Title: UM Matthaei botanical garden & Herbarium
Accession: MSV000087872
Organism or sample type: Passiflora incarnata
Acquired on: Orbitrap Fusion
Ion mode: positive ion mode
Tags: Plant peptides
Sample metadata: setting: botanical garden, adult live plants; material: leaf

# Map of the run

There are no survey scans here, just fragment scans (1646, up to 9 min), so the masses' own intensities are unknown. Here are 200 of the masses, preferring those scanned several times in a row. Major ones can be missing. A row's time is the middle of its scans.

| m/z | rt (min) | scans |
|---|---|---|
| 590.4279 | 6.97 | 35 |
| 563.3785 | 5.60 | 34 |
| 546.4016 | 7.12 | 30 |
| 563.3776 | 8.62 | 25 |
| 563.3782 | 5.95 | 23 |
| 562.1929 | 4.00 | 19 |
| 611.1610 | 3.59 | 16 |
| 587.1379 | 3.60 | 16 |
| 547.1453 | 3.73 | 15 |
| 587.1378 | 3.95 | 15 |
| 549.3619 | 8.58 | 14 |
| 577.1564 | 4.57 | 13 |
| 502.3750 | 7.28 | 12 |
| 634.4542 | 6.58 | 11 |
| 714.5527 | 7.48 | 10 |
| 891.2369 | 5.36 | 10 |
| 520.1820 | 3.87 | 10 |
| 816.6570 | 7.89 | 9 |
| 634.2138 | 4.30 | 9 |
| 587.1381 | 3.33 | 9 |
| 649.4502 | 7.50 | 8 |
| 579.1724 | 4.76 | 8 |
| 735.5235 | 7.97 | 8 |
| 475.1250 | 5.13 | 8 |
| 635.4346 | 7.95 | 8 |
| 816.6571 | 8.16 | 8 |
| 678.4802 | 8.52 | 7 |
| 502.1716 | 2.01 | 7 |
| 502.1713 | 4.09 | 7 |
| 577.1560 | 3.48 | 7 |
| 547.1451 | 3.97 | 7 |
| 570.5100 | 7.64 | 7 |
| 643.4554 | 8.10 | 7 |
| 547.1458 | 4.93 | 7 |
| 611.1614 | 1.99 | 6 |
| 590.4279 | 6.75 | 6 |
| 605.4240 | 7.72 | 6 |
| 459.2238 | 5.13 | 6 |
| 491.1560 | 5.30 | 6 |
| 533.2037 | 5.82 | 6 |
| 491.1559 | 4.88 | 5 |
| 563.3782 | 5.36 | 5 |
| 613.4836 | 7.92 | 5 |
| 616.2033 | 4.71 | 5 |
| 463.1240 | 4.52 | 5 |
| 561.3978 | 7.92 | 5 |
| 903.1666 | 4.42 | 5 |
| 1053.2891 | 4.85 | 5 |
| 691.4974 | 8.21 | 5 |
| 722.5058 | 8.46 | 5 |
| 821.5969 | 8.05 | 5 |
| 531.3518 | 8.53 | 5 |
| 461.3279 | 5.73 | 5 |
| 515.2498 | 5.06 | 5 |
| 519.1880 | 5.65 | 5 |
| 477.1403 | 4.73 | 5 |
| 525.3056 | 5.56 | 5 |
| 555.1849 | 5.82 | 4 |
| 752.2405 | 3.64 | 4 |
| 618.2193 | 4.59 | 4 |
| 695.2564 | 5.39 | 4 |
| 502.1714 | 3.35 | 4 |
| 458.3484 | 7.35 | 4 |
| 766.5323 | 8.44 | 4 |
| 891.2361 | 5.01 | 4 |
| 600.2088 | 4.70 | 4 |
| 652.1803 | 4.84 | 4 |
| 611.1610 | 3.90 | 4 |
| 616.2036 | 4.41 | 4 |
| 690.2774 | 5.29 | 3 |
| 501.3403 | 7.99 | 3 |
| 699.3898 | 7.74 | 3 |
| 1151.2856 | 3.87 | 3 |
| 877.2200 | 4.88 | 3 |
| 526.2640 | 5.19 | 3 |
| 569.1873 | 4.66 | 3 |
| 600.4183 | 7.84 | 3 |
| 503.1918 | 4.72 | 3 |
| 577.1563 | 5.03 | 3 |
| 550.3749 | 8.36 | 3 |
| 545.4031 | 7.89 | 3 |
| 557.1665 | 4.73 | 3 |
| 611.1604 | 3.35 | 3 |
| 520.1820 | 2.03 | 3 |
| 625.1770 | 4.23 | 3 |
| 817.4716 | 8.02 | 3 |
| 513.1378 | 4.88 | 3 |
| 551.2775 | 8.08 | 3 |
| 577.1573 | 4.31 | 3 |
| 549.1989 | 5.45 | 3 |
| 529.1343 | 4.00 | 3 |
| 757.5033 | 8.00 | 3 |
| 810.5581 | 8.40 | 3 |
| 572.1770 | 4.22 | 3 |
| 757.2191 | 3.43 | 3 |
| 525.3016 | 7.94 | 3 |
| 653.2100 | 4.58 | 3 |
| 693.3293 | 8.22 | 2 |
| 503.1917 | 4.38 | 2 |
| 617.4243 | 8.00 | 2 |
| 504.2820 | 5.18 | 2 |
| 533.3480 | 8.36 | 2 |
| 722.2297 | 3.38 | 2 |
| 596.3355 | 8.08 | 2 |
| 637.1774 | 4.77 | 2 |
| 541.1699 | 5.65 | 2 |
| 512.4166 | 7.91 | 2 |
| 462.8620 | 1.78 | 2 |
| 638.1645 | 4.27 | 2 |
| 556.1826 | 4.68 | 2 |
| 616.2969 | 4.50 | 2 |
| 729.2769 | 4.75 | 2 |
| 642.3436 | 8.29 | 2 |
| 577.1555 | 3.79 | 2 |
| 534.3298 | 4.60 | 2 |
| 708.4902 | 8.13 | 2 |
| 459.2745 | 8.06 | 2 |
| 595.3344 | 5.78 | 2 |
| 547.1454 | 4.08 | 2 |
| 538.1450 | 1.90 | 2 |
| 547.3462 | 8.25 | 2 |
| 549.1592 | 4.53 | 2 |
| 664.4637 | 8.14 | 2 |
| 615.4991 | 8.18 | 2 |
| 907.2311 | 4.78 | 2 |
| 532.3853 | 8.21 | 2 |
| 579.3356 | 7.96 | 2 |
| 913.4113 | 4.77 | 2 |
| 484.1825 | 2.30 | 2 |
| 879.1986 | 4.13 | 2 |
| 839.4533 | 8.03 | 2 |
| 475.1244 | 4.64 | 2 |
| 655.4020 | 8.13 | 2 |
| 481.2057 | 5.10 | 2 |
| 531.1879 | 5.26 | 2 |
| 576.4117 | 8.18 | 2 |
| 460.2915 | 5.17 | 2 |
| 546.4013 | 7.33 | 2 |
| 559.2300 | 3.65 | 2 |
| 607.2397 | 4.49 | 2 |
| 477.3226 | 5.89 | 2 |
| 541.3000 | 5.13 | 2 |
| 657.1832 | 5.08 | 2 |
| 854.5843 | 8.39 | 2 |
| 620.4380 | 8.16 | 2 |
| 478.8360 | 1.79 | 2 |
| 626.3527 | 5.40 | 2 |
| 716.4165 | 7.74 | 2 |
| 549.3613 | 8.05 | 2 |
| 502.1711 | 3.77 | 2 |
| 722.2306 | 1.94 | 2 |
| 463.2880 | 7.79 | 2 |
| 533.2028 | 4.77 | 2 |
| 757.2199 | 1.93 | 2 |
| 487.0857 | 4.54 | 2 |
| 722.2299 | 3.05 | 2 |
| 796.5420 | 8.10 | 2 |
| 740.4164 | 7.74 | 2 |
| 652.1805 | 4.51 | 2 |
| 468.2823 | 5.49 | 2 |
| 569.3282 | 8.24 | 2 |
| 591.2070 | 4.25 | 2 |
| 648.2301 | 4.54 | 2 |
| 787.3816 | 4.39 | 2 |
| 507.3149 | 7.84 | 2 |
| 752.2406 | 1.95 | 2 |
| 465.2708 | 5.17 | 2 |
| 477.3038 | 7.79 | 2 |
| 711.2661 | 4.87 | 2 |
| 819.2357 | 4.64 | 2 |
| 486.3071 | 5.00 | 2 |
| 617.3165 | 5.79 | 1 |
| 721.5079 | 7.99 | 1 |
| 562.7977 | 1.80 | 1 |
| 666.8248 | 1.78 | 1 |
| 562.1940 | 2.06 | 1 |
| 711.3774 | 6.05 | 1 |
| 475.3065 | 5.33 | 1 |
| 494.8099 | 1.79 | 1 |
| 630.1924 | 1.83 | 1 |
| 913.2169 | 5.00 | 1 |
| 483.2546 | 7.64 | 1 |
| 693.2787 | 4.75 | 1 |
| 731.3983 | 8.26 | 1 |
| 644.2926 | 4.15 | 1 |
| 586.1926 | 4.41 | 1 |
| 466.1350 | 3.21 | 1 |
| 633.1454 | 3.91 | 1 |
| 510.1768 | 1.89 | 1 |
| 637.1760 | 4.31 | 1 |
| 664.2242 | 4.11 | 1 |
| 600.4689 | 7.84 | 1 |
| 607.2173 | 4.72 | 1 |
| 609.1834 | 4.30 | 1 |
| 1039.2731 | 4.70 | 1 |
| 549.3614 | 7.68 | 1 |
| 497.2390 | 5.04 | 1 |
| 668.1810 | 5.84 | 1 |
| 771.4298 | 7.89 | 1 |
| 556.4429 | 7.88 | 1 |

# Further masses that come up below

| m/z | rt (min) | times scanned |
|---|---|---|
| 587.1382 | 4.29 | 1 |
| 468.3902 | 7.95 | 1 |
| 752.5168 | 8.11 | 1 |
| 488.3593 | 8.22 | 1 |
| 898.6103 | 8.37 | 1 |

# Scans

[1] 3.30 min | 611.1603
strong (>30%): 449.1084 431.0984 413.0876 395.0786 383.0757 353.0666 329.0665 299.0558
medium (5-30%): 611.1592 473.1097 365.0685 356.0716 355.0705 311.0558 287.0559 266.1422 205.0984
[M+H]+ of C27H30O16; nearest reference O=c1cc(-c2ccc(O)c(O)c2)oc2c(C3OC(CO)C(O)C(O)C3OC3OC(CO)C(O)C(O)C3O)c(O)cc(O)c12, or a close isomer.
Peak formulas, by exact mass:
m/z 287.0559 C15H11O6+
m/z 299.0558 C16H11O6+
m/z 311.0558 C17H11O6+
m/z 329.0665 C17H13O7+
m/z 353.0666 C19H13O7+
m/z 383.0757 C20H15O8+
m/z 413.0876 C21H17O9+ (loss of C6H14O7)
m/z 431.0984 C21H19O10+ (loss of C6H12O6)
m/z 449.1084 C21H21O11+ (loss of C6H10O5)
m/z 611.1592 precursor

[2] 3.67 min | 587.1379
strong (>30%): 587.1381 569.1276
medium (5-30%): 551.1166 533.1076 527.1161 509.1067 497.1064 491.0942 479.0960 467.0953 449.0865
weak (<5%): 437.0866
C26H28O14, [M+Na]+: Schaftoside or an isomer (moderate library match). O1CC(O)C(O)C(O)C1c1c(O)c(C2OC(CO)C(O)C(O)C2O)c(O)c2c(=O)cc(-c3ccc(O)cc3)oc12 Ambiguous: Isoschaftoside (O=c1cc(-c2ccc(O)cc2)oc2c(C3OC(CO)C(O)C(O)C3O)c(O)c(C3OCC(O)C(O)C3O)c(O)c12) fits too.
Peak formulas, by exact mass:
m/z 527.1161 C24H24NaO12+ (loss of C2H4O2)
m/z 569.1276 C26H26NaO13+ (loss of H2O)
m/z 587.1381 precursor

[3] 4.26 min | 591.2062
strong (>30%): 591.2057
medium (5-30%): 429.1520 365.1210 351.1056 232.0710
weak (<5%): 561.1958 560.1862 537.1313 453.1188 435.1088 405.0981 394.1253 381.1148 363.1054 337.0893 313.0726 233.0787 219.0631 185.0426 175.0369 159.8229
[M+Na]+ of C27H36O13; a weak lead is Citrusin B, COc1cc(C(O)C(CO)Oc2c(OC)cc(C=CCO)cc2OC)ccc1OC1OC(CO)C(O)C(O)C1O or something close to it. Confidence 0.61. Class: Lignan glycosides.
Peak formulas, by exact mass:
m/z 175.0369 C8H8NaO3+
m/z 185.0426 C6H10NaO5+
m/z 219.0631 C10H12NaO4+
m/z 232.0710 C11H13NaO4+•
m/z 233.0787 C11H14NaO4+
m/z 337.0893 C14H18NaO8+
m/z 351.1056 C15H20NaO8+
m/z 363.1054 C16H20NaO8+
m/z 365.1210 C16H22NaO8+
m/z 381.1148 C16H22NaO9+
m/z 429.1520 C21H26NaO8+ (loss of C6H10O5)
m/z 435.1088 C24H19O8+
m/z 453.1188 C24H21O9+
m/z 561.1958 C26H34NaO12+ (loss of CH2O)
m/z 591.2057 precursor

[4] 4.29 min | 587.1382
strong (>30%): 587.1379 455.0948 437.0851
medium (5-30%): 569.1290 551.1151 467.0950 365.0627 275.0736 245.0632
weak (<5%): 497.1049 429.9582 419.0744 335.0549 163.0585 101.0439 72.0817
[M+Na]+ of C26H28O14; probably Isovitexin 2''-O-arabinoside, O=c1cc(-c2ccc(O)cc2)oc2cc(O)c(C3OC(CO)C(O)C(O)C3OC3OCC(O)C(O)C3O)c(O)c12 or a near isomer. Confidence 0.80.
Peak formulas, by exact mass:
m/z 245.0632 C8H14NaO7+
m/z 275.0736 C9H16NaO8+
m/z 335.0549 C19H11O6+
m/z 365.0627 C18H14NaO7+
m/z 455.0948 C21H20NaO10+ (loss of C5H8O4)
m/z 467.0950 C22H20NaO10+ (loss of C4H8O4)
m/z 497.1049 C23H22NaO11+ (loss of C3H6O3)
m/z 569.1290 C26H26NaO13+ (loss of H2O)
m/z 587.1379 precursor
Possible structures for C26H28O14 [M+Na]+ (probability):
Isovitexin 2''-O-arabinoside, O=c1cc(-c2ccc(O)cc2)oc2cc(O)c(C3OC(CO)C(O)C(O)C3OC3OCC(O)C(O)C3O)c(O)c12 0.06
O=c1cc(-c2ccc(O)cc2)oc2c(C3OC(CO)C(O)C(O)C3OC3OC(CO)C(O)C3O)c(O)cc(O)c12 0.05
none of these 0.89

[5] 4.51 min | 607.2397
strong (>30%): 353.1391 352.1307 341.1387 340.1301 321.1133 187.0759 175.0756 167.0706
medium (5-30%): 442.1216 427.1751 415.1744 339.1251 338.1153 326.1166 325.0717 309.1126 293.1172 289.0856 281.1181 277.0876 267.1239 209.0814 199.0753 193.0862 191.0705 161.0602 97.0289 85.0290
[M+H]+ of C30H38O13; a weak lead is Woorenoside II, COc1cc(C2Oc3c(OC)cc(C=CCOC4OC(CO)C(O)C(O)C4O)cc3C2COC(C)=O)cc(OC)c1OC or something close to it. Confidence 0.51.
Peak formulas, by exact mass:
m/z 85.0290 C4H5O2+
m/z 97.0289 C5H5O2+
m/z 161.0602 C10H9O2+
m/z 167.0706 C9H11O3+
m/z 175.0756 C11H11O2+
m/z 187.0759 C12H11O2+
m/z 191.0705 C11H11O3+
m/z 193.0862 C11H13O3+
m/z 199.0753 C13H11O2+
m/z 209.0814 C11H13O4+
m/z 267.1239 C14H19O5+
m/z 277.0876 C18H13O3+
m/z 281.1181 C18H17O3+
m/z 289.0856 C19H13O3+
m/z 293.1172 C19H17O3+
m/z 309.1126 C19H17O4+
m/z 321.1133 C20H17O4+
m/z 325.0717 C18H13O6+
m/z 326.1166 C19H18O5+•
m/z 338.1153 C20H18O5+•
m/z 340.1301 C20H20O5+•
m/z 341.1387 C20H21O5+
m/z 352.1307 C21H20O5+•
m/z 353.1391 C21H21O5+
m/z 415.1744 C23H27O7+ (loss of C7H12O6)
m/z 427.1751 C24H27O7+ (loss of C6H12O6)

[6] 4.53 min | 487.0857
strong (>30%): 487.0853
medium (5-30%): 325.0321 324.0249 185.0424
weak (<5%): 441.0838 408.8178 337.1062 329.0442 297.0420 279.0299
[M+Na]+ of C21H20O12; a weak lead is Hyperoside, O=c1c(OC2OC(CO)C(O)C(O)C2O)c(-c2ccc(O)c(O)c2)oc2cc(O)cc(O)c12 or something close to it. Confidence 0.65.
Peak formulas, by exact mass:
m/z 185.0424 C6H10NaO5+
m/z 324.0249 C15H9NaO7+•
m/z 325.0321 C15H10NaO7+ (loss of C6H10O5)
m/z 487.0853 precursor

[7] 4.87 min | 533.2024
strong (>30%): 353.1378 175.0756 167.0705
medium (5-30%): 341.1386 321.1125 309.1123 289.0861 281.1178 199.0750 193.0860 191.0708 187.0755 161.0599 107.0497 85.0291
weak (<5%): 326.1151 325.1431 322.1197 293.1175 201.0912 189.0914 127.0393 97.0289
[M+H-H2O]+ of C27H34O12; a weak lead is COc1cc(C2Oc3c(OC)cc(C=CCO)cc3C2COC2OC(CO)C(O)C(O)C2O)cc(OC)c1O or something close to it. Confidence 0.52. Class: 2-arylbenzofuran flavonoids.
Peak formulas, by exact mass:
m/z 85.0291 C4H5O2+
m/z 107.0497 C7H7O+
m/z 127.0393 C6H7O3+
m/z 161.0599 C10H9O2+
m/z 167.0705 C9H11O3+
m/z 175.0756 C11H11O2+
m/z 187.0755 C12H11O2+
m/z 191.0708 C11H11O3+
m/z 193.0860 C11H13O3+
m/z 199.0750 C13H11O2+
m/z 281.1178 C18H17O3+
m/z 289.0861 C19H13O3+
m/z 293.1175 C19H17O3+
m/z 309.1123 C19H17O4+
m/z 321.1125 C20H17O4+
m/z 325.1431 C20H21O4+
m/z 341.1386 C20H21O5+ (loss of C7H12O6)
m/z 353.1378 C21H21O5+ (loss of C6H12O6)

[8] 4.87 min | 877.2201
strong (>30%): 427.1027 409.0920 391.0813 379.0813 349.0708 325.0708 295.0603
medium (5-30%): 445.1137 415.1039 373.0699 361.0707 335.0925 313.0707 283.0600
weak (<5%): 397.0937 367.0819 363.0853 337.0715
[M+H]+ of C43H40O20; a weak lead is O=c1cc(-c2ccc(O)cc2)oc2c(Cc3c(O)c(C4OC(CO)C(O)C(O)C4O)c(O)c4c(=O)cc(-c5ccc(O)cc5)oc34)c(O)c(C3OC(CO)C(O)C(O)C3O)c(O)c12 or something close to it. Confidence 0.50.
Peak formulas, by exact mass:
m/z 283.0600 C16H11O5+
m/z 295.0603 C17H11O5+
m/z 313.0707 C17H13O6+
m/z 325.0708 C18H13O6+
m/z 335.0925 C20H15O5+
m/z 337.0715 C19H13O6+
m/z 349.0708 C20H13O6+
m/z 361.0707 C21H13O6+
m/z 363.0853 C21H15O6+
m/z 367.0819 C20H15O7+
m/z 373.0699 C22H13O6+
m/z 379.0813 C21H15O7+
m/z 391.0813 C22H15O7+
m/z 397.0937 C21H17O8+
m/z 409.0920 C22H17O8+
m/z 415.1039 C21H19O9+
m/z 427.1027 C22H19O9+
m/z 445.1137 C22H21O10+
Possible structures for C43H40O20 [M+H]+ (probability):
O=c1cc(-c2ccc(O)cc2)oc2c(Cc3c(O)c(C4OC(CO)C(O)C(O)C4O)c(O)c4c(=O)cc(-c5ccc(O)cc5)oc34)c(O)c(C3OC(CO)C(O)C(O)C3O)c(O)c12 0.35
none of these 0.65

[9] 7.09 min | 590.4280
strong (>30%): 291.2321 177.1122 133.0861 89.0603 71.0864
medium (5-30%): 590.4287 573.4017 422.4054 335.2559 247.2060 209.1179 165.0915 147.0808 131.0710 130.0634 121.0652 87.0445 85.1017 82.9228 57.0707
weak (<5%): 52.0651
[M+NH4]+ of C31H56O9; a weak lead is CCCCCCCCCc1ccc(OCCOCCOCCOCCOCCOCCOCCOCCO)cc1 or something close to it. Confidence 0.53.
Peak formulas, by exact mass:
m/z 57.0707 C4H9+
m/z 71.0864 C5H11+
m/z 85.1017 C6H13+
m/z 87.0445 C4H7O2+
m/z 121.0652 C8H9O+
m/z 131.0710 C6H11O3+
m/z 147.0808 C10H11O+
m/z 165.0915 C10H13O2+
m/z 209.1179 C12H17O3+
m/z 247.2060 C17H27O+
m/z 291.2321 C19H31O2+
m/z 573.4017 C31H57O9+ (loss of NH3)
m/z 590.4287 precursor
Possible structures for C31H56O9 [M+NH4]+ (probability):
CCCCCCCCCc1ccc(OCCOCCOCCOCCOCCOCCOCCOCCO)cc1 0.42
CCCCCCC(C)(C)c1ccc(OCCOCCOCCOCCOCCOCCOCCOCCO)cc1 0.07
CCC(C)CCC(CC)c1ccc(OCCOCCOCCOCCOCCOCCOCCOCCO)cc1 0.03
none of these 0.48

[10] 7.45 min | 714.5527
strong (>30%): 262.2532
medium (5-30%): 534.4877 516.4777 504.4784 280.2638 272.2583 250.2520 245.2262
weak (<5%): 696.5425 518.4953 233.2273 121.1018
A weak lead: HexCer 34:2;O3, C40H75NO9, [M+H]+. Confidence 0.63.
Peak formulas, by exact mass:
m/z 233.2273 C17H29+
m/z 245.2262 C18H29+
m/z 250.2520 C17H32N+
m/z 262.2532 C18H32N+
m/z 272.2583 C16H34NO2+
m/z 280.2638 C18H34NO+
m/z 504.4784 C33H62NO2+
m/z 516.4777 C34H62NO2+ (loss of C6H14O7)
m/z 518.4953 C34H64NO2+ (loss of C6H12O7)
m/z 534.4877 C34H64NO3+ (loss of C6H12O6)

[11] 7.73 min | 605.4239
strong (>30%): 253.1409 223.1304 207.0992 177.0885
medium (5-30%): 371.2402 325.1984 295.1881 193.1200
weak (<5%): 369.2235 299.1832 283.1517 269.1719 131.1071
[M+Na]+ of C30H62O10; a weak lead is Polidocanol, CCCCCCCCCCCCOCCOCCOCCOCCOCCOCCOCCOCCOCCO or something close to it. This ion alone may not settle the call. Confidence 0.64.
Peak formulas, by exact mass:
m/z 269.1719 C13H26NaO4+
m/z 371.2402 C18H36NaO6+

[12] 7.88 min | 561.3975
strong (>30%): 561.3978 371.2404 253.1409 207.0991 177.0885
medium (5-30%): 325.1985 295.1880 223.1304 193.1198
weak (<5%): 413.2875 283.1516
[M+Na]+ of C28H58O9; a weak lead is Octaethylene glycol monododecyl ether, CCCCCCCCCCCCOCCOCCOCCOCCOCCOCCOCCOCCO or something close to it. This ion alone may not settle the call. Confidence 0.53.
Peak formulas, by exact mass:
m/z 371.2404 C18H36NaO6+ (loss of C10H22O3)
m/z 413.2875 C21H42NaO6+ (loss of C7H16O3)
m/z 561.3978 precursor

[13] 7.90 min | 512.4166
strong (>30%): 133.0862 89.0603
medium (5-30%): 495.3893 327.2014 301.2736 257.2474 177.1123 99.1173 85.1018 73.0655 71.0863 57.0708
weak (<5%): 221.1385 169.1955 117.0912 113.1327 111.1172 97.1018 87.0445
[M+NH4]+ of C26H54O8; a weak lead is Dodecylheptaglycol, CCCCCCCCCCCCOCCOCCOCCOCCOCCOCCOCCO or something close to it. Confidence 0.69. Class: Organooxygen compounds.
Peak formulas, by exact mass:
m/z 57.0708 C4H9+
m/z 71.0863 C5H11+
m/z 73.0655 C4H9O+
m/z 85.1018 C6H13+
m/z 89.0603 C4H9O2+
m/z 99.1173 C7H15+
m/z 117.0912 C6H13O2+
m/z 133.0862 C6H13O3+
m/z 177.1123 C8H17O4+
m/z 221.1385 C10H21O5+
m/z 257.2474 C16H33O2+
m/z 327.2014 C14H31O8+ (loss of C12H27N)
m/z 495.3893 C26H55O8+ (loss of NH3)

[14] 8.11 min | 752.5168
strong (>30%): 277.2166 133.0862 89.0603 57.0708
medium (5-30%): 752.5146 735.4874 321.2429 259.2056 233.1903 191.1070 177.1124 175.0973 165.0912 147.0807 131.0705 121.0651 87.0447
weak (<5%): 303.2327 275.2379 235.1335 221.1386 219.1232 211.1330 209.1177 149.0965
Likely CC(C)(C)CC(C)(C)c1ccc(OCCOCCOCCOCCOCCOCCOCCOCCOCCOCCOCCOCCO)cc1 (C38H70O13, [M+NH4]+). Confidence 0.74.
Peak formulas, by exact mass:
m/z 57.0708 C4H9+
m/z 87.0447 C4H7O2+
m/z 89.0603 C4H9O2+
m/z 121.0651 C8H9O+
m/z 131.0705 C6H11O3+
m/z 133.0862 C6H13O3+
m/z 147.0807 C10H11O+
m/z 165.0912 C10H13O2+
m/z 175.0973 C8H15O4+
m/z 177.1124 C8H17O4+
m/z 191.1070 C12H15O2+
m/z 209.1177 C12H17O3+
m/z 211.1330 C12H19O3+
m/z 221.1386 C10H21O5+
m/z 233.1903 C16H25O+
m/z 259.2056 C18H27O+
m/z 277.2166 C18H29O2+
m/z 321.2429 C20H33O3+
m/z 735.4874 C38H71O13+ (loss of NH3)
m/z 752.5146 precursor
Possible structures for C38H70O13 [M+NH4]+ (probability):
CC(C)(C)CC(C)(C)c1ccc(OCCOCCOCCOCCOCCOCCOCCOCCOCCOCCOCCOCCO)cc1 0.74
CCCCCCCCc1ccc(OCCOCCOCCOCCOCCOCCOCCOCCOCCOCCOCCOCCO)cc1 0.04
none of these 0.22

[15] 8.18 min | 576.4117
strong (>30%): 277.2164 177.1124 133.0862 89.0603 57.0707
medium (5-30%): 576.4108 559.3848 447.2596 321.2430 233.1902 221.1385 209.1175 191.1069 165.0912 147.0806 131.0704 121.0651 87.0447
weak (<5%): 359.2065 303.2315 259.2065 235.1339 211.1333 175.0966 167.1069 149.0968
Tentatively Anapoe-X-114, CC(C)(C)CC(C)(C)c1ccc(OCCOCCOCCOCCOCCOCCOCCOCCO)cc1 (C30H54O9, [M+NH4]+). Confidence 0.54.
Peak formulas, by exact mass:
m/z 57.0707 C4H9+
m/z 87.0447 C4H7O2+
m/z 89.0603 C4H9O2+
m/z 121.0651 C8H9O+
m/z 131.0704 C6H11O3+
m/z 133.0862 C6H13O3+
m/z 147.0806 C10H11O+
m/z 165.0912 C10H13O2+
m/z 177.1124 C8H17O4+
m/z 191.1069 C12H15O2+
m/z 209.1175 C12H17O3+
m/z 221.1385 C10H21O5+
m/z 233.1902 C16H25O+
m/z 259.2065 C18H27O+
m/z 277.2164 C18H29O2+
m/z 447.2596 C22H39O9+ (loss of C8H19N)
m/z 559.3848 C30H55O9+ (loss of NH3)
m/z 576.4108 precursor
Possible structures for C30H54O9 [M+NH4]+ (probability):
Anapoe-X-114, CC(C)(C)CC(C)(C)c1ccc(OCCOCCOCCOCCOCCOCCOCCOCCO)cc1 0.54
CCCCCCCCc1ccc(OCCOCCOCCOCCOCCOCCOCCOCCO)cc1 0.11
none of these 0.35

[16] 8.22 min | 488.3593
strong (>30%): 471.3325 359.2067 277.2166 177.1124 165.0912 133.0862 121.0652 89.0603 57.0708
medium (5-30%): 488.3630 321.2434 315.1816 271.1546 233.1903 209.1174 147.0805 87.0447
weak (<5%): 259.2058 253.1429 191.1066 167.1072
Likely CC(C)(C)CC(C)(C)c1ccc(OCCOCCOCCOCCOCCOCCO)cc1 (C26H46O7, [M+NH4]+). Confidence 0.78.
Peak formulas, by exact mass:
m/z 57.0708 C4H9+
m/z 87.0447 C4H7O2+
m/z 121.0652 C8H9O+
m/z 147.0805 C10H11O+
m/z 165.0912 C10H13O2+
m/z 191.1066 C12H15O2+
m/z 209.1174 C12H17O3+
m/z 233.1903 C16H25O+
m/z 271.1546 C14H23O5+
m/z 315.1816 C16H27O6+ (loss of C10H23NO)
m/z 359.2067 C18H31O7+ (loss of C8H19N)
m/z 471.3325 C26H47O7+ (loss of NH3)
m/z 488.3630 precursor
Possible structures for C26H46O7 [M+NH4]+ (probability):
CC(C)(C)CC(C)(C)c1ccc(OCCOCCOCCOCCOCCOCCO)cc1 0.78
none of these 0.22

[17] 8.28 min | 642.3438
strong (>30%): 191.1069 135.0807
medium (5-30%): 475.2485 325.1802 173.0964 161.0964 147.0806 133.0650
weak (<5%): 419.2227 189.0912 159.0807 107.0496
Likely CC(C)(c1ccc(OCC(O)COc2ccc(C(C)(C)c3ccc(OCC4CO4)cc3)cc2)cc1)c1ccc(OCC2CO2)cc1 (C39H44O7, [M+NH4]+). Confidence 0.70.
Peak formulas, by exact mass:
m/z 133.0650 C9H9O+
m/z 135.0807 C9H11O+
m/z 147.0806 C10H11O+
m/z 161.0964 C11H13O+
m/z 173.0964 C12H13O+
m/z 191.1069 C12H15O2+
m/z 325.1802 C21H25O3+
m/z 475.2485 C30H35O5+ (loss of C9H13NO2)
Possible structures for C39H44O7 [M+NH4]+ (probability):
CC(C)(c1ccc(OCC(O)COc2ccc(C(C)(C)c3ccc(OCC4CO4)cc3)cc2)cc1)c1ccc(OCC2CO2)cc1 0.70
none of these 0.30

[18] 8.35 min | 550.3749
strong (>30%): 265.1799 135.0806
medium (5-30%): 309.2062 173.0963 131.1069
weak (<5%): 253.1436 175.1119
Tentatively CCCCOCCOCC(O)COc1ccc(C(C)(C)c2ccc(OCC(O)COCCCC)cc2)cc1 (C31H48O7, [M+NH4]+). Confidence 0.65.
Peak formulas, by exact mass:
m/z 131.1069 C7H15O2+
m/z 135.0806 C9H11O+
m/z 173.0963 C12H13O+
m/z 253.1436 C14H21O4+
m/z 265.1799 C16H25O3+
m/z 309.2062 C18H29O4+
Possible structures for C31H48O7 [M+NH4]+ (probability):
CCCCOCCOCC(O)COc1ccc(C(C)(C)c2ccc(OCC(O)COCCCC)cc2)cc1 0.65
CC(C)COCCOCC(O)COc1ccc(C(C)(C)c2ccc(OCC(O)COCC(C)C)cc2)cc1 (in silico) 0.03
none of these 0.32

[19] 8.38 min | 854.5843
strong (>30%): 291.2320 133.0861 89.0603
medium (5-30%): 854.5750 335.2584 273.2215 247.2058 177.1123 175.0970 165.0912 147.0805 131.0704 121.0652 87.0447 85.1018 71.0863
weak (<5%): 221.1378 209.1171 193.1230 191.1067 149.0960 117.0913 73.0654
[M+NH4]+ of C43H80O15; a weak lead is CCCCCCCCCc1ccc(OCCOCCOCCOCCOCCOCCOCCOCCOCCOCCOCCOCCOCCOCCO)cc1 or something close to it. Confidence 0.52.
Peak formulas, by exact mass:
m/z 71.0863 C5H11+
m/z 85.1018 C6H13+
m/z 87.0447 C4H7O2+
m/z 89.0603 C4H9O2+
m/z 121.0652 C8H9O+
m/z 131.0704 C6H11O3+
m/z 133.0861 C6H13O3+
m/z 147.0805 C10H11O+
m/z 165.0912 C10H13O2+
m/z 175.0970 C8H15O4+
m/z 177.1123 C8H17O4+
m/z 191.1067 C12H15O2+
m/z 247.2058 C17H27O+
m/z 273.2215 C19H29O+
m/z 291.2320 C19H31O2+
m/z 335.2584 C21H35O3+
m/z 854.5750 precursor
Possible structures for C43H80O15 [M+NH4]+ (probability):
CCCCCCCCCc1ccc(OCCOCCOCCOCCOCCOCCOCCOCCOCCOCCOCCOCCOCCOCCO)cc1 0.33
CCC(C)CCC(CC)c1ccc(OCCOCCOCCOCCOCCOCCOCCOCCOCCOCCOCCOCCOCCOCCO)cc1 0.06
CCCCCCC(C)(C)c1ccc(OCCOCCOCCOCCOCCOCCOCCOCCOCCOCCOCCOCCOCCOCCO)cc1 0.04
none of these 0.57

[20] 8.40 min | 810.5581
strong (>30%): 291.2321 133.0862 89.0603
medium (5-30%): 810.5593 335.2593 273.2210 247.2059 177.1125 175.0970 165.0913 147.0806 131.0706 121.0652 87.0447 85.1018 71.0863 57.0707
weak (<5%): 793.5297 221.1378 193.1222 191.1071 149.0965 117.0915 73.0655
[M+NH4]+ of C41H76O14; a weak lead is CCCCCCCCCc1ccc(OCCOCCOCCOCCOCCOCCOCCOCCOCCOCCOCCOCCOCCO)cc1 or something close to it. Confidence 0.52.
Peak formulas, by exact mass:
m/z 57.0707 C4H9+
m/z 71.0863 C5H11+
m/z 85.1018 C6H13+
m/z 87.0447 C4H7O2+
m/z 89.0603 C4H9O2+
m/z 121.0652 C8H9O+
m/z 131.0706 C6H11O3+
m/z 133.0862 C6H13O3+
m/z 147.0806 C10H11O+
m/z 165.0913 C10H13O2+
m/z 175.0970 C8H15O4+
m/z 177.1125 C8H17O4+
m/z 191.1071 C12H15O2+
m/z 247.2059 C17H27O+
m/z 273.2210 C19H29O+
m/z 291.2321 C19H31O2+
m/z 335.2593 C21H35O3+
m/z 810.5593 precursor
Possible structures for C41H76O14 [M+NH4]+ (probability):
CCCCCCCCCc1ccc(OCCOCCOCCOCCOCCOCCOCCOCCOCCOCCOCCOCCOCCO)cc1 0.23
CCCCCCC(C)(C)c1ccc(OCCOCCOCCOCCOCCOCCOCCOCCOCCOCCOCCOCCOCCO)cc1 0.05
CCC(C)CCC(CC)c1ccc(OCCOCCOCCOCCOCCOCCOCCOCCOCCOCCOCCOCCOCCO)cc1 0.05
CCCCCC(C)(CC)c1ccc(OCCOCCOCCOCCOCCOCCOCCOCCOCCOCCOCCOCCOCCO)cc1 0.03
none of these 0.64

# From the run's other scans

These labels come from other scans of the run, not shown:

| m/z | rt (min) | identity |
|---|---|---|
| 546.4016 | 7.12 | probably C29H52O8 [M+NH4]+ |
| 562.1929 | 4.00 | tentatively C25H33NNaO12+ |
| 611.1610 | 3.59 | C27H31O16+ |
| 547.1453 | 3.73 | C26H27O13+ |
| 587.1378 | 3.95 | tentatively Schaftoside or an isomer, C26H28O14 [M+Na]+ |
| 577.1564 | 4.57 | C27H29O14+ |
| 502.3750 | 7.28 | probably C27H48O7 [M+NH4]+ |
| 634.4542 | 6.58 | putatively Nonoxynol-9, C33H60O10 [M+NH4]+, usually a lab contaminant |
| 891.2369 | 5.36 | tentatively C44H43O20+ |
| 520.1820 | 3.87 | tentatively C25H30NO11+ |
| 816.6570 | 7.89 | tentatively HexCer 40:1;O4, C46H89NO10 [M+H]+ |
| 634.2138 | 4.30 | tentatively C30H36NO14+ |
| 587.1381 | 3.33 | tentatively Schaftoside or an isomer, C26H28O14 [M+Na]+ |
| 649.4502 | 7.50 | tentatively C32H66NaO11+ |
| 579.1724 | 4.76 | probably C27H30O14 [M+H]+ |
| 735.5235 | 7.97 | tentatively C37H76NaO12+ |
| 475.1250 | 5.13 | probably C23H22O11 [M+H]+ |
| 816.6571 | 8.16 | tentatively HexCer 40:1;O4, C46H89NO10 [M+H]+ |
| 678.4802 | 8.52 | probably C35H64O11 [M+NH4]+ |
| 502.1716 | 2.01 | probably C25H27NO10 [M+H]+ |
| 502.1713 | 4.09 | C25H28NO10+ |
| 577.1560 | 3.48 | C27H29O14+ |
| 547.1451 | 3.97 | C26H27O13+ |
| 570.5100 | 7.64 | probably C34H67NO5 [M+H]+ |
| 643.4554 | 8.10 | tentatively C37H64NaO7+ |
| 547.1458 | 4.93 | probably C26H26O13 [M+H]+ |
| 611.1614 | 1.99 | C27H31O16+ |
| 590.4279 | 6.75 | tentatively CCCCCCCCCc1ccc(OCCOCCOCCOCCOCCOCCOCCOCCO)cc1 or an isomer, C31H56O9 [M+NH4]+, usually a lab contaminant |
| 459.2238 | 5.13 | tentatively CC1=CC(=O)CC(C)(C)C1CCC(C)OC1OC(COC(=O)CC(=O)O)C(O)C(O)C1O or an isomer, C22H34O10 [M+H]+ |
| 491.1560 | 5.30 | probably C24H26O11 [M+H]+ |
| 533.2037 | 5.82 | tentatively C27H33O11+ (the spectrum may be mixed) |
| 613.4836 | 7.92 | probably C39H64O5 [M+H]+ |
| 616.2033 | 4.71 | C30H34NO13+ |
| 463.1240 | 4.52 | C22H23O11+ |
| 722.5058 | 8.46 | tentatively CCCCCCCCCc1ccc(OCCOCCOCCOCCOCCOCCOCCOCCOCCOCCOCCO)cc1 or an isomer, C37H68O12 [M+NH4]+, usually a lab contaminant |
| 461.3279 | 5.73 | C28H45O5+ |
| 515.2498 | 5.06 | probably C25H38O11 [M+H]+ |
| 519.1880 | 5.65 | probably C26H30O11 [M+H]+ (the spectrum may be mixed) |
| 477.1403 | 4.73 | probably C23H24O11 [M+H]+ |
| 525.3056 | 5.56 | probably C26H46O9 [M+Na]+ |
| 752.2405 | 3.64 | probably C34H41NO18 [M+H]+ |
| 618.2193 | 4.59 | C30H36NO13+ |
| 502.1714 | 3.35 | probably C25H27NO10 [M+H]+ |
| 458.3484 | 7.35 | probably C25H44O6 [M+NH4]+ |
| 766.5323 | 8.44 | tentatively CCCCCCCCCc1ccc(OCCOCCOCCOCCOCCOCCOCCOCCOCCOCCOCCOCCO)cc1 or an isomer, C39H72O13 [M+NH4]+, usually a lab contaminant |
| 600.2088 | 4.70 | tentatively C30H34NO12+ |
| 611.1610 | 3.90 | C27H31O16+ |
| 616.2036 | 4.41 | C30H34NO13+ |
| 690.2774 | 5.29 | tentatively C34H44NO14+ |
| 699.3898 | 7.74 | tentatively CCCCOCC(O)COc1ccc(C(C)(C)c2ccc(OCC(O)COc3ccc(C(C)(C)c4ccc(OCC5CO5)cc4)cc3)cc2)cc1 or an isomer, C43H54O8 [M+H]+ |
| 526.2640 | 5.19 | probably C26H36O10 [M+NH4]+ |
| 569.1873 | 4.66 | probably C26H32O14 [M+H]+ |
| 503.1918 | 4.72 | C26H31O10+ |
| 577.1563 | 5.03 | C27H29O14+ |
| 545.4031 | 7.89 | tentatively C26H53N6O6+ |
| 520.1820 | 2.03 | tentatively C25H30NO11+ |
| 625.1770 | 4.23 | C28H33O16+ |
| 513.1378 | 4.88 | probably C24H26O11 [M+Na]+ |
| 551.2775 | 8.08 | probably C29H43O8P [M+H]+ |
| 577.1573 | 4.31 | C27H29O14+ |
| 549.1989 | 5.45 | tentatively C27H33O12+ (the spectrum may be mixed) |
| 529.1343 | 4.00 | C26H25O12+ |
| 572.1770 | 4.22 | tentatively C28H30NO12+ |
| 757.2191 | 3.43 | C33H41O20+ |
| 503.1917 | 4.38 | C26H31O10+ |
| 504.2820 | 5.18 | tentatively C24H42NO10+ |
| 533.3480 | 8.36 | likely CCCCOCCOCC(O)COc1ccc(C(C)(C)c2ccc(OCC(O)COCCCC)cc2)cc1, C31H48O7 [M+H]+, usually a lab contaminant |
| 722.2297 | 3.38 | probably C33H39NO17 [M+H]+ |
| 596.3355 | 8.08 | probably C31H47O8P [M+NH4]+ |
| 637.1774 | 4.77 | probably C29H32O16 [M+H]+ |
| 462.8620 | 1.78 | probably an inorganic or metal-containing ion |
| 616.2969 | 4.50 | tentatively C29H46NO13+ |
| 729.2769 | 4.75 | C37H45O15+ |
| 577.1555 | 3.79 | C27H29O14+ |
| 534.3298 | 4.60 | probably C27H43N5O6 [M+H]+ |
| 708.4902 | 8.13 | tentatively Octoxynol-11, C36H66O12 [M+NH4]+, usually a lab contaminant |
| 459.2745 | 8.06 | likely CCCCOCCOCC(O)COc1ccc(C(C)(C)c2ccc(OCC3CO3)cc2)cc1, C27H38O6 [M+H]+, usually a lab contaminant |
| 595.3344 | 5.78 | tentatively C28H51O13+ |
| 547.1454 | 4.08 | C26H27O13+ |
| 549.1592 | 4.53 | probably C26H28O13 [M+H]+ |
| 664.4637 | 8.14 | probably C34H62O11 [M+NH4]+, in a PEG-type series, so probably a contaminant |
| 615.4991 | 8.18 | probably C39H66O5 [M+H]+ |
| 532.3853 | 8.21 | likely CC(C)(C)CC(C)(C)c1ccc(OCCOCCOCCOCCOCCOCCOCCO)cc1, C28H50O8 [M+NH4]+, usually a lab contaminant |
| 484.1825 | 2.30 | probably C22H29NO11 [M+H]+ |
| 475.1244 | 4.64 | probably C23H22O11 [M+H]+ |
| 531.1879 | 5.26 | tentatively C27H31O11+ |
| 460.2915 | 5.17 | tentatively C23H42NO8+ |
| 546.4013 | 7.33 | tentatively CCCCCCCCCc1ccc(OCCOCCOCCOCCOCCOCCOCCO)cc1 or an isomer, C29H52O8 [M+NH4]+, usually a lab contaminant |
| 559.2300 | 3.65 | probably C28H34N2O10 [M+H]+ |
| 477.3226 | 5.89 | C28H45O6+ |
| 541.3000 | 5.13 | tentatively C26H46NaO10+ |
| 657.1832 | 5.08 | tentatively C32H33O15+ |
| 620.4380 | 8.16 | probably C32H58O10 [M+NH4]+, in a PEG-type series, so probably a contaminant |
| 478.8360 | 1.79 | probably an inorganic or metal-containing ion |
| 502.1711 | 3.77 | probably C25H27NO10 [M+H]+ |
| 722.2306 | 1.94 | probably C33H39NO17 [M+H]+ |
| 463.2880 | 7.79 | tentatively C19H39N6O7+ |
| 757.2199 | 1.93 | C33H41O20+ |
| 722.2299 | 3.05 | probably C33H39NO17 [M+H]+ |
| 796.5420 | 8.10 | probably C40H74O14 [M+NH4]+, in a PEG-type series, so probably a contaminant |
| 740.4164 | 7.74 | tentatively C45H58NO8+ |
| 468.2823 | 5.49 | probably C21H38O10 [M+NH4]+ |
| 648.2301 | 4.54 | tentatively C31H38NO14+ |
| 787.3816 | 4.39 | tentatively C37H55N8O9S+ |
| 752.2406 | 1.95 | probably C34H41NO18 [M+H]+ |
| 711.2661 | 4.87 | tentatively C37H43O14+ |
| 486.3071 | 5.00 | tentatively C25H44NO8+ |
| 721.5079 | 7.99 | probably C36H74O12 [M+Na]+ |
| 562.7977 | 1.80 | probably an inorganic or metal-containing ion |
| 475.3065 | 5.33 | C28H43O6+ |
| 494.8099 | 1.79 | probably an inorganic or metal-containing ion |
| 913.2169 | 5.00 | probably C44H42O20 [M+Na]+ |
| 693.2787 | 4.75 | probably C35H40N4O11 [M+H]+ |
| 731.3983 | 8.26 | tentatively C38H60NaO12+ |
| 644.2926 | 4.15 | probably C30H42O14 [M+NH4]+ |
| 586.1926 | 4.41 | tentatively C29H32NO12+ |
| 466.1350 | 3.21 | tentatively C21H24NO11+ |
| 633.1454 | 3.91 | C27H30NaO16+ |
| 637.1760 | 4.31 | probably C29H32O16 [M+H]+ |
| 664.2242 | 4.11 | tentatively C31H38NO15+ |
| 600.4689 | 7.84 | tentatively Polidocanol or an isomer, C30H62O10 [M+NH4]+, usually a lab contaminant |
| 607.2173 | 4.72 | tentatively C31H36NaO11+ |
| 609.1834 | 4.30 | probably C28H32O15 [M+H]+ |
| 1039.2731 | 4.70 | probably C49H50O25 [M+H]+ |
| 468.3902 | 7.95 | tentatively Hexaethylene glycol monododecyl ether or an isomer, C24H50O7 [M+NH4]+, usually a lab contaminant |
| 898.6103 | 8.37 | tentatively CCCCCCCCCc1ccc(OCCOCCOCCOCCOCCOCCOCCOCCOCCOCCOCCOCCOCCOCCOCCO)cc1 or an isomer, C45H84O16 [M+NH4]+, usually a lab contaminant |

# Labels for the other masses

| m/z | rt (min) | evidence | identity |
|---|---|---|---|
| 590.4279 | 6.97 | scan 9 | tentatively CCCCCCCCCc1ccc(OCCOCCOCCOCCOCCOCCOCCOCCO)cc1 or an isomer, C31H56O9 [M+NH4]+, usually a lab contaminant |
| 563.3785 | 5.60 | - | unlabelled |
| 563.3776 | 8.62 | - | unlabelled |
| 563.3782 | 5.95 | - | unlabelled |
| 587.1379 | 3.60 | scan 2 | tentatively Schaftoside or an isomer, C26H28O14 [M+Na]+ |
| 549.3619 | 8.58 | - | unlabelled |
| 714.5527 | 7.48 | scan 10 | tentatively HexCer 34:2;O3, C40H75NO9 [M+H]+ |
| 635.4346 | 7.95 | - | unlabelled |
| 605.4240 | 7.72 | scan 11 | tentatively Polidocanol or an isomer, C30H62O10 [M+Na]+, usually a lab contaminant |
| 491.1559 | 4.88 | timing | probably [M+H]+ of the molecule that gives 513.1378 (C24H26O11) |
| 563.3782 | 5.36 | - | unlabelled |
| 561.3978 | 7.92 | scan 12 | tentatively Octaethylene glycol monododecyl ether or an isomer, C28H58O9 [M+Na]+, usually a lab contaminant |
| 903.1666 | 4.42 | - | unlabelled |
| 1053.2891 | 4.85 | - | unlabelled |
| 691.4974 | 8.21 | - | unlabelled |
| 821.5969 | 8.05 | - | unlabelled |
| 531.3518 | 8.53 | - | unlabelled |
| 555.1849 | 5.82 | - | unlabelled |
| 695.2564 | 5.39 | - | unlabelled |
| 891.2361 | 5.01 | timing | probably [M+H]+ of the molecule that gives 913.2169 (C44H42O20) |
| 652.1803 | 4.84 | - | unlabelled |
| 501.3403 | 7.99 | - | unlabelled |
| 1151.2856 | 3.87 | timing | probably [2M+Na]+ of the molecule that gives 587.1378 (tentatively Schaftoside or an isomer) |
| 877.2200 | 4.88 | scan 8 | tentatively O=c1cc(-c2ccc(O)cc2)oc2c(Cc3c(O)c(C4OC(CO)C(O)C(O)C4O)c(O)c4c(=O)cc(-c5ccc(O)cc5)oc34)c(O)c(C3OC(CO)C(O)C(O)C3O)c(O)c12 or an isomer, C43H40O20 [M+H]+ |
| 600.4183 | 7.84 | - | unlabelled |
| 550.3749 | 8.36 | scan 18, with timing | probably [M+NH4]+ of the molecule that gives 533.3480 (C31H48O7), usually a lab contaminant |
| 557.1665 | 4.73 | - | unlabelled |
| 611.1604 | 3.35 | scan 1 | tentatively O=c1cc(-c2ccc(O)c(O)c2)oc2c(C3OC(CO)C(O)C(O)C3OC3OC(CO)C(O)C(O)C3O)c(O)cc(O)c12 or an isomer, C27H30O16 [M+H]+ |
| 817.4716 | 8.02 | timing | probably [M+K]+ of the molecule that gives 796.5420 (C40H74O14), in a PEG-type series, so probably a contaminant |
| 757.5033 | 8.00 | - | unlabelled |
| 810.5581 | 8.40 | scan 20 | tentatively CCCCCCCCCc1ccc(OCCOCCOCCOCCOCCOCCOCCOCCOCCOCCOCCOCCOCCO)cc1 or an isomer, C41H76O14 [M+NH4]+, usually a lab contaminant |
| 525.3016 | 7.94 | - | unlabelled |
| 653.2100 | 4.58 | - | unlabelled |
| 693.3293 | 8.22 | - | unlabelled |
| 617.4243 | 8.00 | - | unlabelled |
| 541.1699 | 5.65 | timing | probably [M+Na]+ of the molecule that gives 519.1880 (C26H30O11) |
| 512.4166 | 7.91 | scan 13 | tentatively Dodecylheptaglycol or an isomer, C26H54O8 [M+NH4]+, usually a lab contaminant |
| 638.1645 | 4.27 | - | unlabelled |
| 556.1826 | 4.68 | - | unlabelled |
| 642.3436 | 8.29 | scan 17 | likely CC(C)(c1ccc(OCC(O)COc2ccc(C(C)(C)c3ccc(OCC4CO4)cc3)cc2)cc1)c1ccc(OCC2CO2)cc1, C39H44O7 [M+NH4]+, usually a lab contaminant |
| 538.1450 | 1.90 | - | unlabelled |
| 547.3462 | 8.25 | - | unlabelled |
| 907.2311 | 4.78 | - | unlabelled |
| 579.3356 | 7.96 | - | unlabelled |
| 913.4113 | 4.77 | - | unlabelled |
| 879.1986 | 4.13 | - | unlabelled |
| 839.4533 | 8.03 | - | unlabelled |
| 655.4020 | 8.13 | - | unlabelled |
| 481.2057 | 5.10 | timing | probably [M+Na]+ of the molecule that gives 459.2238 (C22H34O10) |
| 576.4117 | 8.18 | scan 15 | tentatively Anapoe-X-114, C30H54O9 [M+NH4]+, usually a lab contaminant |
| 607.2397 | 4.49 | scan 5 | tentatively Woorenoside II or an isomer, C30H38O13 [M+H]+ |
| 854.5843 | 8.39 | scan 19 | tentatively CCCCCCCCCc1ccc(OCCOCCOCCOCCOCCOCCOCCOCCOCCOCCOCCOCCOCCOCCO)cc1 or an isomer, C43H80O15 [M+NH4]+, usually a lab contaminant |
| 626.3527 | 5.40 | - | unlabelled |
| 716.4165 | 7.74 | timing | probably [M+NH4]+ of the molecule that gives 699.3898 (C43H54O8) |
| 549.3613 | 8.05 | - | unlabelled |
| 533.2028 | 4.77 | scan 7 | tentatively COc1cc(C2Oc3c(OC)cc(C=CCO)cc3C2COC2OC(CO)C(O)C(O)C2O)cc(OC)c1O or an isomer, C27H34O12 [M+H-H2O]+ |
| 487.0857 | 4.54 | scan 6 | tentatively Hyperoside or an isomer, C21H20O12 [M+Na]+ |
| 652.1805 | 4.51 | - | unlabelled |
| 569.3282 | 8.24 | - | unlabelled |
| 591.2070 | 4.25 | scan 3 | tentatively Citrusin B or an isomer, C27H36O13 [M+Na]+ |
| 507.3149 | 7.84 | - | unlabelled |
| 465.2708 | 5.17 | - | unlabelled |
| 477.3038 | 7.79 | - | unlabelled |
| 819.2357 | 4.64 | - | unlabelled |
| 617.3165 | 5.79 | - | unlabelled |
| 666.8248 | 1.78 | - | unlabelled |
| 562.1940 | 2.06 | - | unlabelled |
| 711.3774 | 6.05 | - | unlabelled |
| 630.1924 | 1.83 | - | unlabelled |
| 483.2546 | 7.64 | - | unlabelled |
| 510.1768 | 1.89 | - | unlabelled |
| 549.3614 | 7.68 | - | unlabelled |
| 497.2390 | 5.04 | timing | probably [M+H-H2O]+ of the molecule that gives 515.2498 (C25H38O11) |
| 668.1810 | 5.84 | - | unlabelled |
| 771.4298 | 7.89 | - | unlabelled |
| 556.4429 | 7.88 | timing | probably [M+NH4]+ of the molecule that gives 561.3978 (tentatively Octaethylene glycol monododecyl ether or an isomer), usually a lab contaminant |
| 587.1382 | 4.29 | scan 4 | likely Isovitexin 2''-O-arabinoside or an isomer, C26H28O14 [M+Na]+ |
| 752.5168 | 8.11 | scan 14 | likely CC(C)(C)CC(C)(C)c1ccc(OCCOCCOCCOCCOCCOCCOCCOCCOCCOCCOCCOCCO)cc1, C38H70O13 [M+NH4]+, usually a lab contaminant |
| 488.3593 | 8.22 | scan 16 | likely CC(C)(C)CC(C)(C)c1ccc(OCCOCCOCCOCCOCCOCCO)cc1, C26H46O7 [M+NH4]+, usually a lab contaminant |

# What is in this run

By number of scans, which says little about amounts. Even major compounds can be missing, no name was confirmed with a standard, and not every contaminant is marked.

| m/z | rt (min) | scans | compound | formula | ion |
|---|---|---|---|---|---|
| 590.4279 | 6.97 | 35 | tentatively CCCCCCCCCc1ccc(OCCOCCOCCOCCOCCOCCOCCOCCO)cc1 or an isomer, usually a lab contaminant | C31H56O9 | [M+NH4]+ |
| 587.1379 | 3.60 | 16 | tentatively Schaftoside or an isomer | C26H28O14 | [M+Na]+ |
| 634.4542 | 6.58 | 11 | putatively Nonoxynol-9, usually a lab contaminant | C33H60O10 | [M+NH4]+ |
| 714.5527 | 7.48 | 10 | tentatively HexCer 34:2;O3 | C40H75NO9 | [M+H]+ |
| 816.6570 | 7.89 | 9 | tentatively HexCer 40:1;O4 | C46H89NO10 | [M+H]+ |
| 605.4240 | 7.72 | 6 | tentatively Polidocanol or an isomer, usually a lab contaminant | C30H62O10 | [M+Na]+ |
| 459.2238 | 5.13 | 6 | tentatively CC1=CC(=O)CC(C)(C)C1CCC(C)OC1OC(COC(=O)CC(=O)O)C(O)C(O)C1O or an isomer | C22H34O10 | [M+H]+ |
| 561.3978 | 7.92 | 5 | tentatively Octaethylene glycol monododecyl ether or an isomer, usually a lab contaminant | C28H58O9 | [M+Na]+ |
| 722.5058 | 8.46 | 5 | tentatively CCCCCCCCCc1ccc(OCCOCCOCCOCCOCCOCCOCCOCCOCCOCCOCCO)cc1 or an isomer, usually a lab contaminant | C37H68O12 | [M+NH4]+ |
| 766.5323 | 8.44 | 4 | tentatively CCCCCCCCCc1ccc(OCCOCCOCCOCCOCCOCCOCCOCCOCCOCCOCCOCCO)cc1 or an isomer, usually a lab contaminant | C39H72O13 | [M+NH4]+ |
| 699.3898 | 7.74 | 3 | tentatively CCCCOCC(O)COc1ccc(C(C)(C)c2ccc(OCC(O)COc3ccc(C(C)(C)c4ccc(OCC5CO5)cc4)cc3)cc2)cc1 or an isomer | C43H54O8 | [M+H]+ |
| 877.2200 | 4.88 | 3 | tentatively O=c1cc(-c2ccc(O)cc2)oc2c(Cc3c(O)c(C4OC(CO)C(O)C(O)C4O)c(O)c4c(=O)cc(-c5ccc(O)cc5)oc34)c(O)c(C3OC(CO)C(O)C(O)C3O)c(O)c12 or an isomer | C43H40O20 | [M+H]+ |
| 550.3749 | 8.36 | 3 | likely CCCCOCCOCC(O)COc1ccc(C(C)(C)c2ccc(OCC(O)COCCCC)cc2)cc1, usually a lab contaminant | C31H48O7 | probably [M+NH4]+ |
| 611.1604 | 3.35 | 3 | tentatively O=c1cc(-c2ccc(O)c(O)c2)oc2c(C3OC(CO)C(O)C(O)C3OC3OC(CO)C(O)C(O)C3O)c(O)cc(O)c12 or an isomer | C27H30O16 | [M+H]+ |
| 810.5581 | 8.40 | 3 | tentatively CCCCCCCCCc1ccc(OCCOCCOCCOCCOCCOCCOCCOCCOCCOCCOCCOCCOCCO)cc1 or an isomer, usually a lab contaminant | C41H76O14 | [M+NH4]+ |
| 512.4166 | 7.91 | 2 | tentatively Dodecylheptaglycol or an isomer, usually a lab contaminant | C26H54O8 | [M+NH4]+ |
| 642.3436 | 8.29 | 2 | likely CC(C)(c1ccc(OCC(O)COc2ccc(C(C)(C)c3ccc(OCC4CO4)cc3)cc2)cc1)c1ccc(OCC2CO2)cc1, usually a lab contaminant | C39H44O7 | [M+NH4]+ |
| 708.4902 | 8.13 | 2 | tentatively Octoxynol-11, usually a lab contaminant | C36H66O12 | [M+NH4]+ |
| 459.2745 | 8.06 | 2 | likely CCCCOCCOCC(O)COc1ccc(C(C)(C)c2ccc(OCC3CO3)cc2)cc1, usually a lab contaminant | C27H38O6 | [M+H]+ |
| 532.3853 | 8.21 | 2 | likely CC(C)(C)CC(C)(C)c1ccc(OCCOCCOCCOCCOCCOCCOCCO)cc1, usually a lab contaminant | C28H50O8 | [M+NH4]+ |
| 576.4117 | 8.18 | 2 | tentatively Anapoe-X-114, usually a lab contaminant | C30H54O9 | [M+NH4]+ |
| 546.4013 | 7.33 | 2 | tentatively CCCCCCCCCc1ccc(OCCOCCOCCOCCOCCOCCOCCO)cc1 or an isomer, usually a lab contaminant | C29H52O8 | [M+NH4]+ |
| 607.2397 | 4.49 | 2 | tentatively Woorenoside II or an isomer | C30H38O13 | [M+H]+ |
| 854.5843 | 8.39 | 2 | tentatively CCCCCCCCCc1ccc(OCCOCCOCCOCCOCCOCCOCCOCCOCCOCCOCCOCCOCCOCCO)cc1 or an isomer, usually a lab contaminant | C43H80O15 | [M+NH4]+ |
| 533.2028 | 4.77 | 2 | tentatively COc1cc(C2Oc3c(OC)cc(C=CCO)cc3C2COC2OC(CO)C(O)C(O)C2O)cc(OC)c1O or an isomer | C27H34O12 | [M+H-H2O]+ |
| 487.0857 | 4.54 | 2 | tentatively Hyperoside or an isomer | C21H20O12 | [M+Na]+ |
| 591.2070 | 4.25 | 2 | tentatively Citrusin B or an isomer | C27H36O13 | [M+Na]+ |
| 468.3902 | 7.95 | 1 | tentatively Hexaethylene glycol monododecyl ether or an isomer, usually a lab contaminant | C24H50O7 | [M+NH4]+ |
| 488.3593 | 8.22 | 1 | likely CC(C)(C)CC(C)(C)c1ccc(OCCOCCOCCOCCOCCOCCO)cc1, usually a lab contaminant | C26H46O7 | [M+NH4]+ |
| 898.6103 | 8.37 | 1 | tentatively CCCCCCCCCc1ccc(OCCOCCOCCOCCOCCOCCOCCOCCOCCOCCOCCOCCOCCOCCOCCO)cc1 or an isomer, usually a lab contaminant | C45H84O16 | [M+NH4]+ |
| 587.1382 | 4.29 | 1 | likely Isovitexin 2''-O-arabinoside or an isomer | C26H28O14 | [M+Na]+ |
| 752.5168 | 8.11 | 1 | likely CC(C)(C)CC(C)(C)c1ccc(OCCOCCOCCOCCOCCOCCOCCOCCOCCOCCOCCOCCO)cc1, usually a lab contaminant | C38H70O13 | [M+NH4]+ |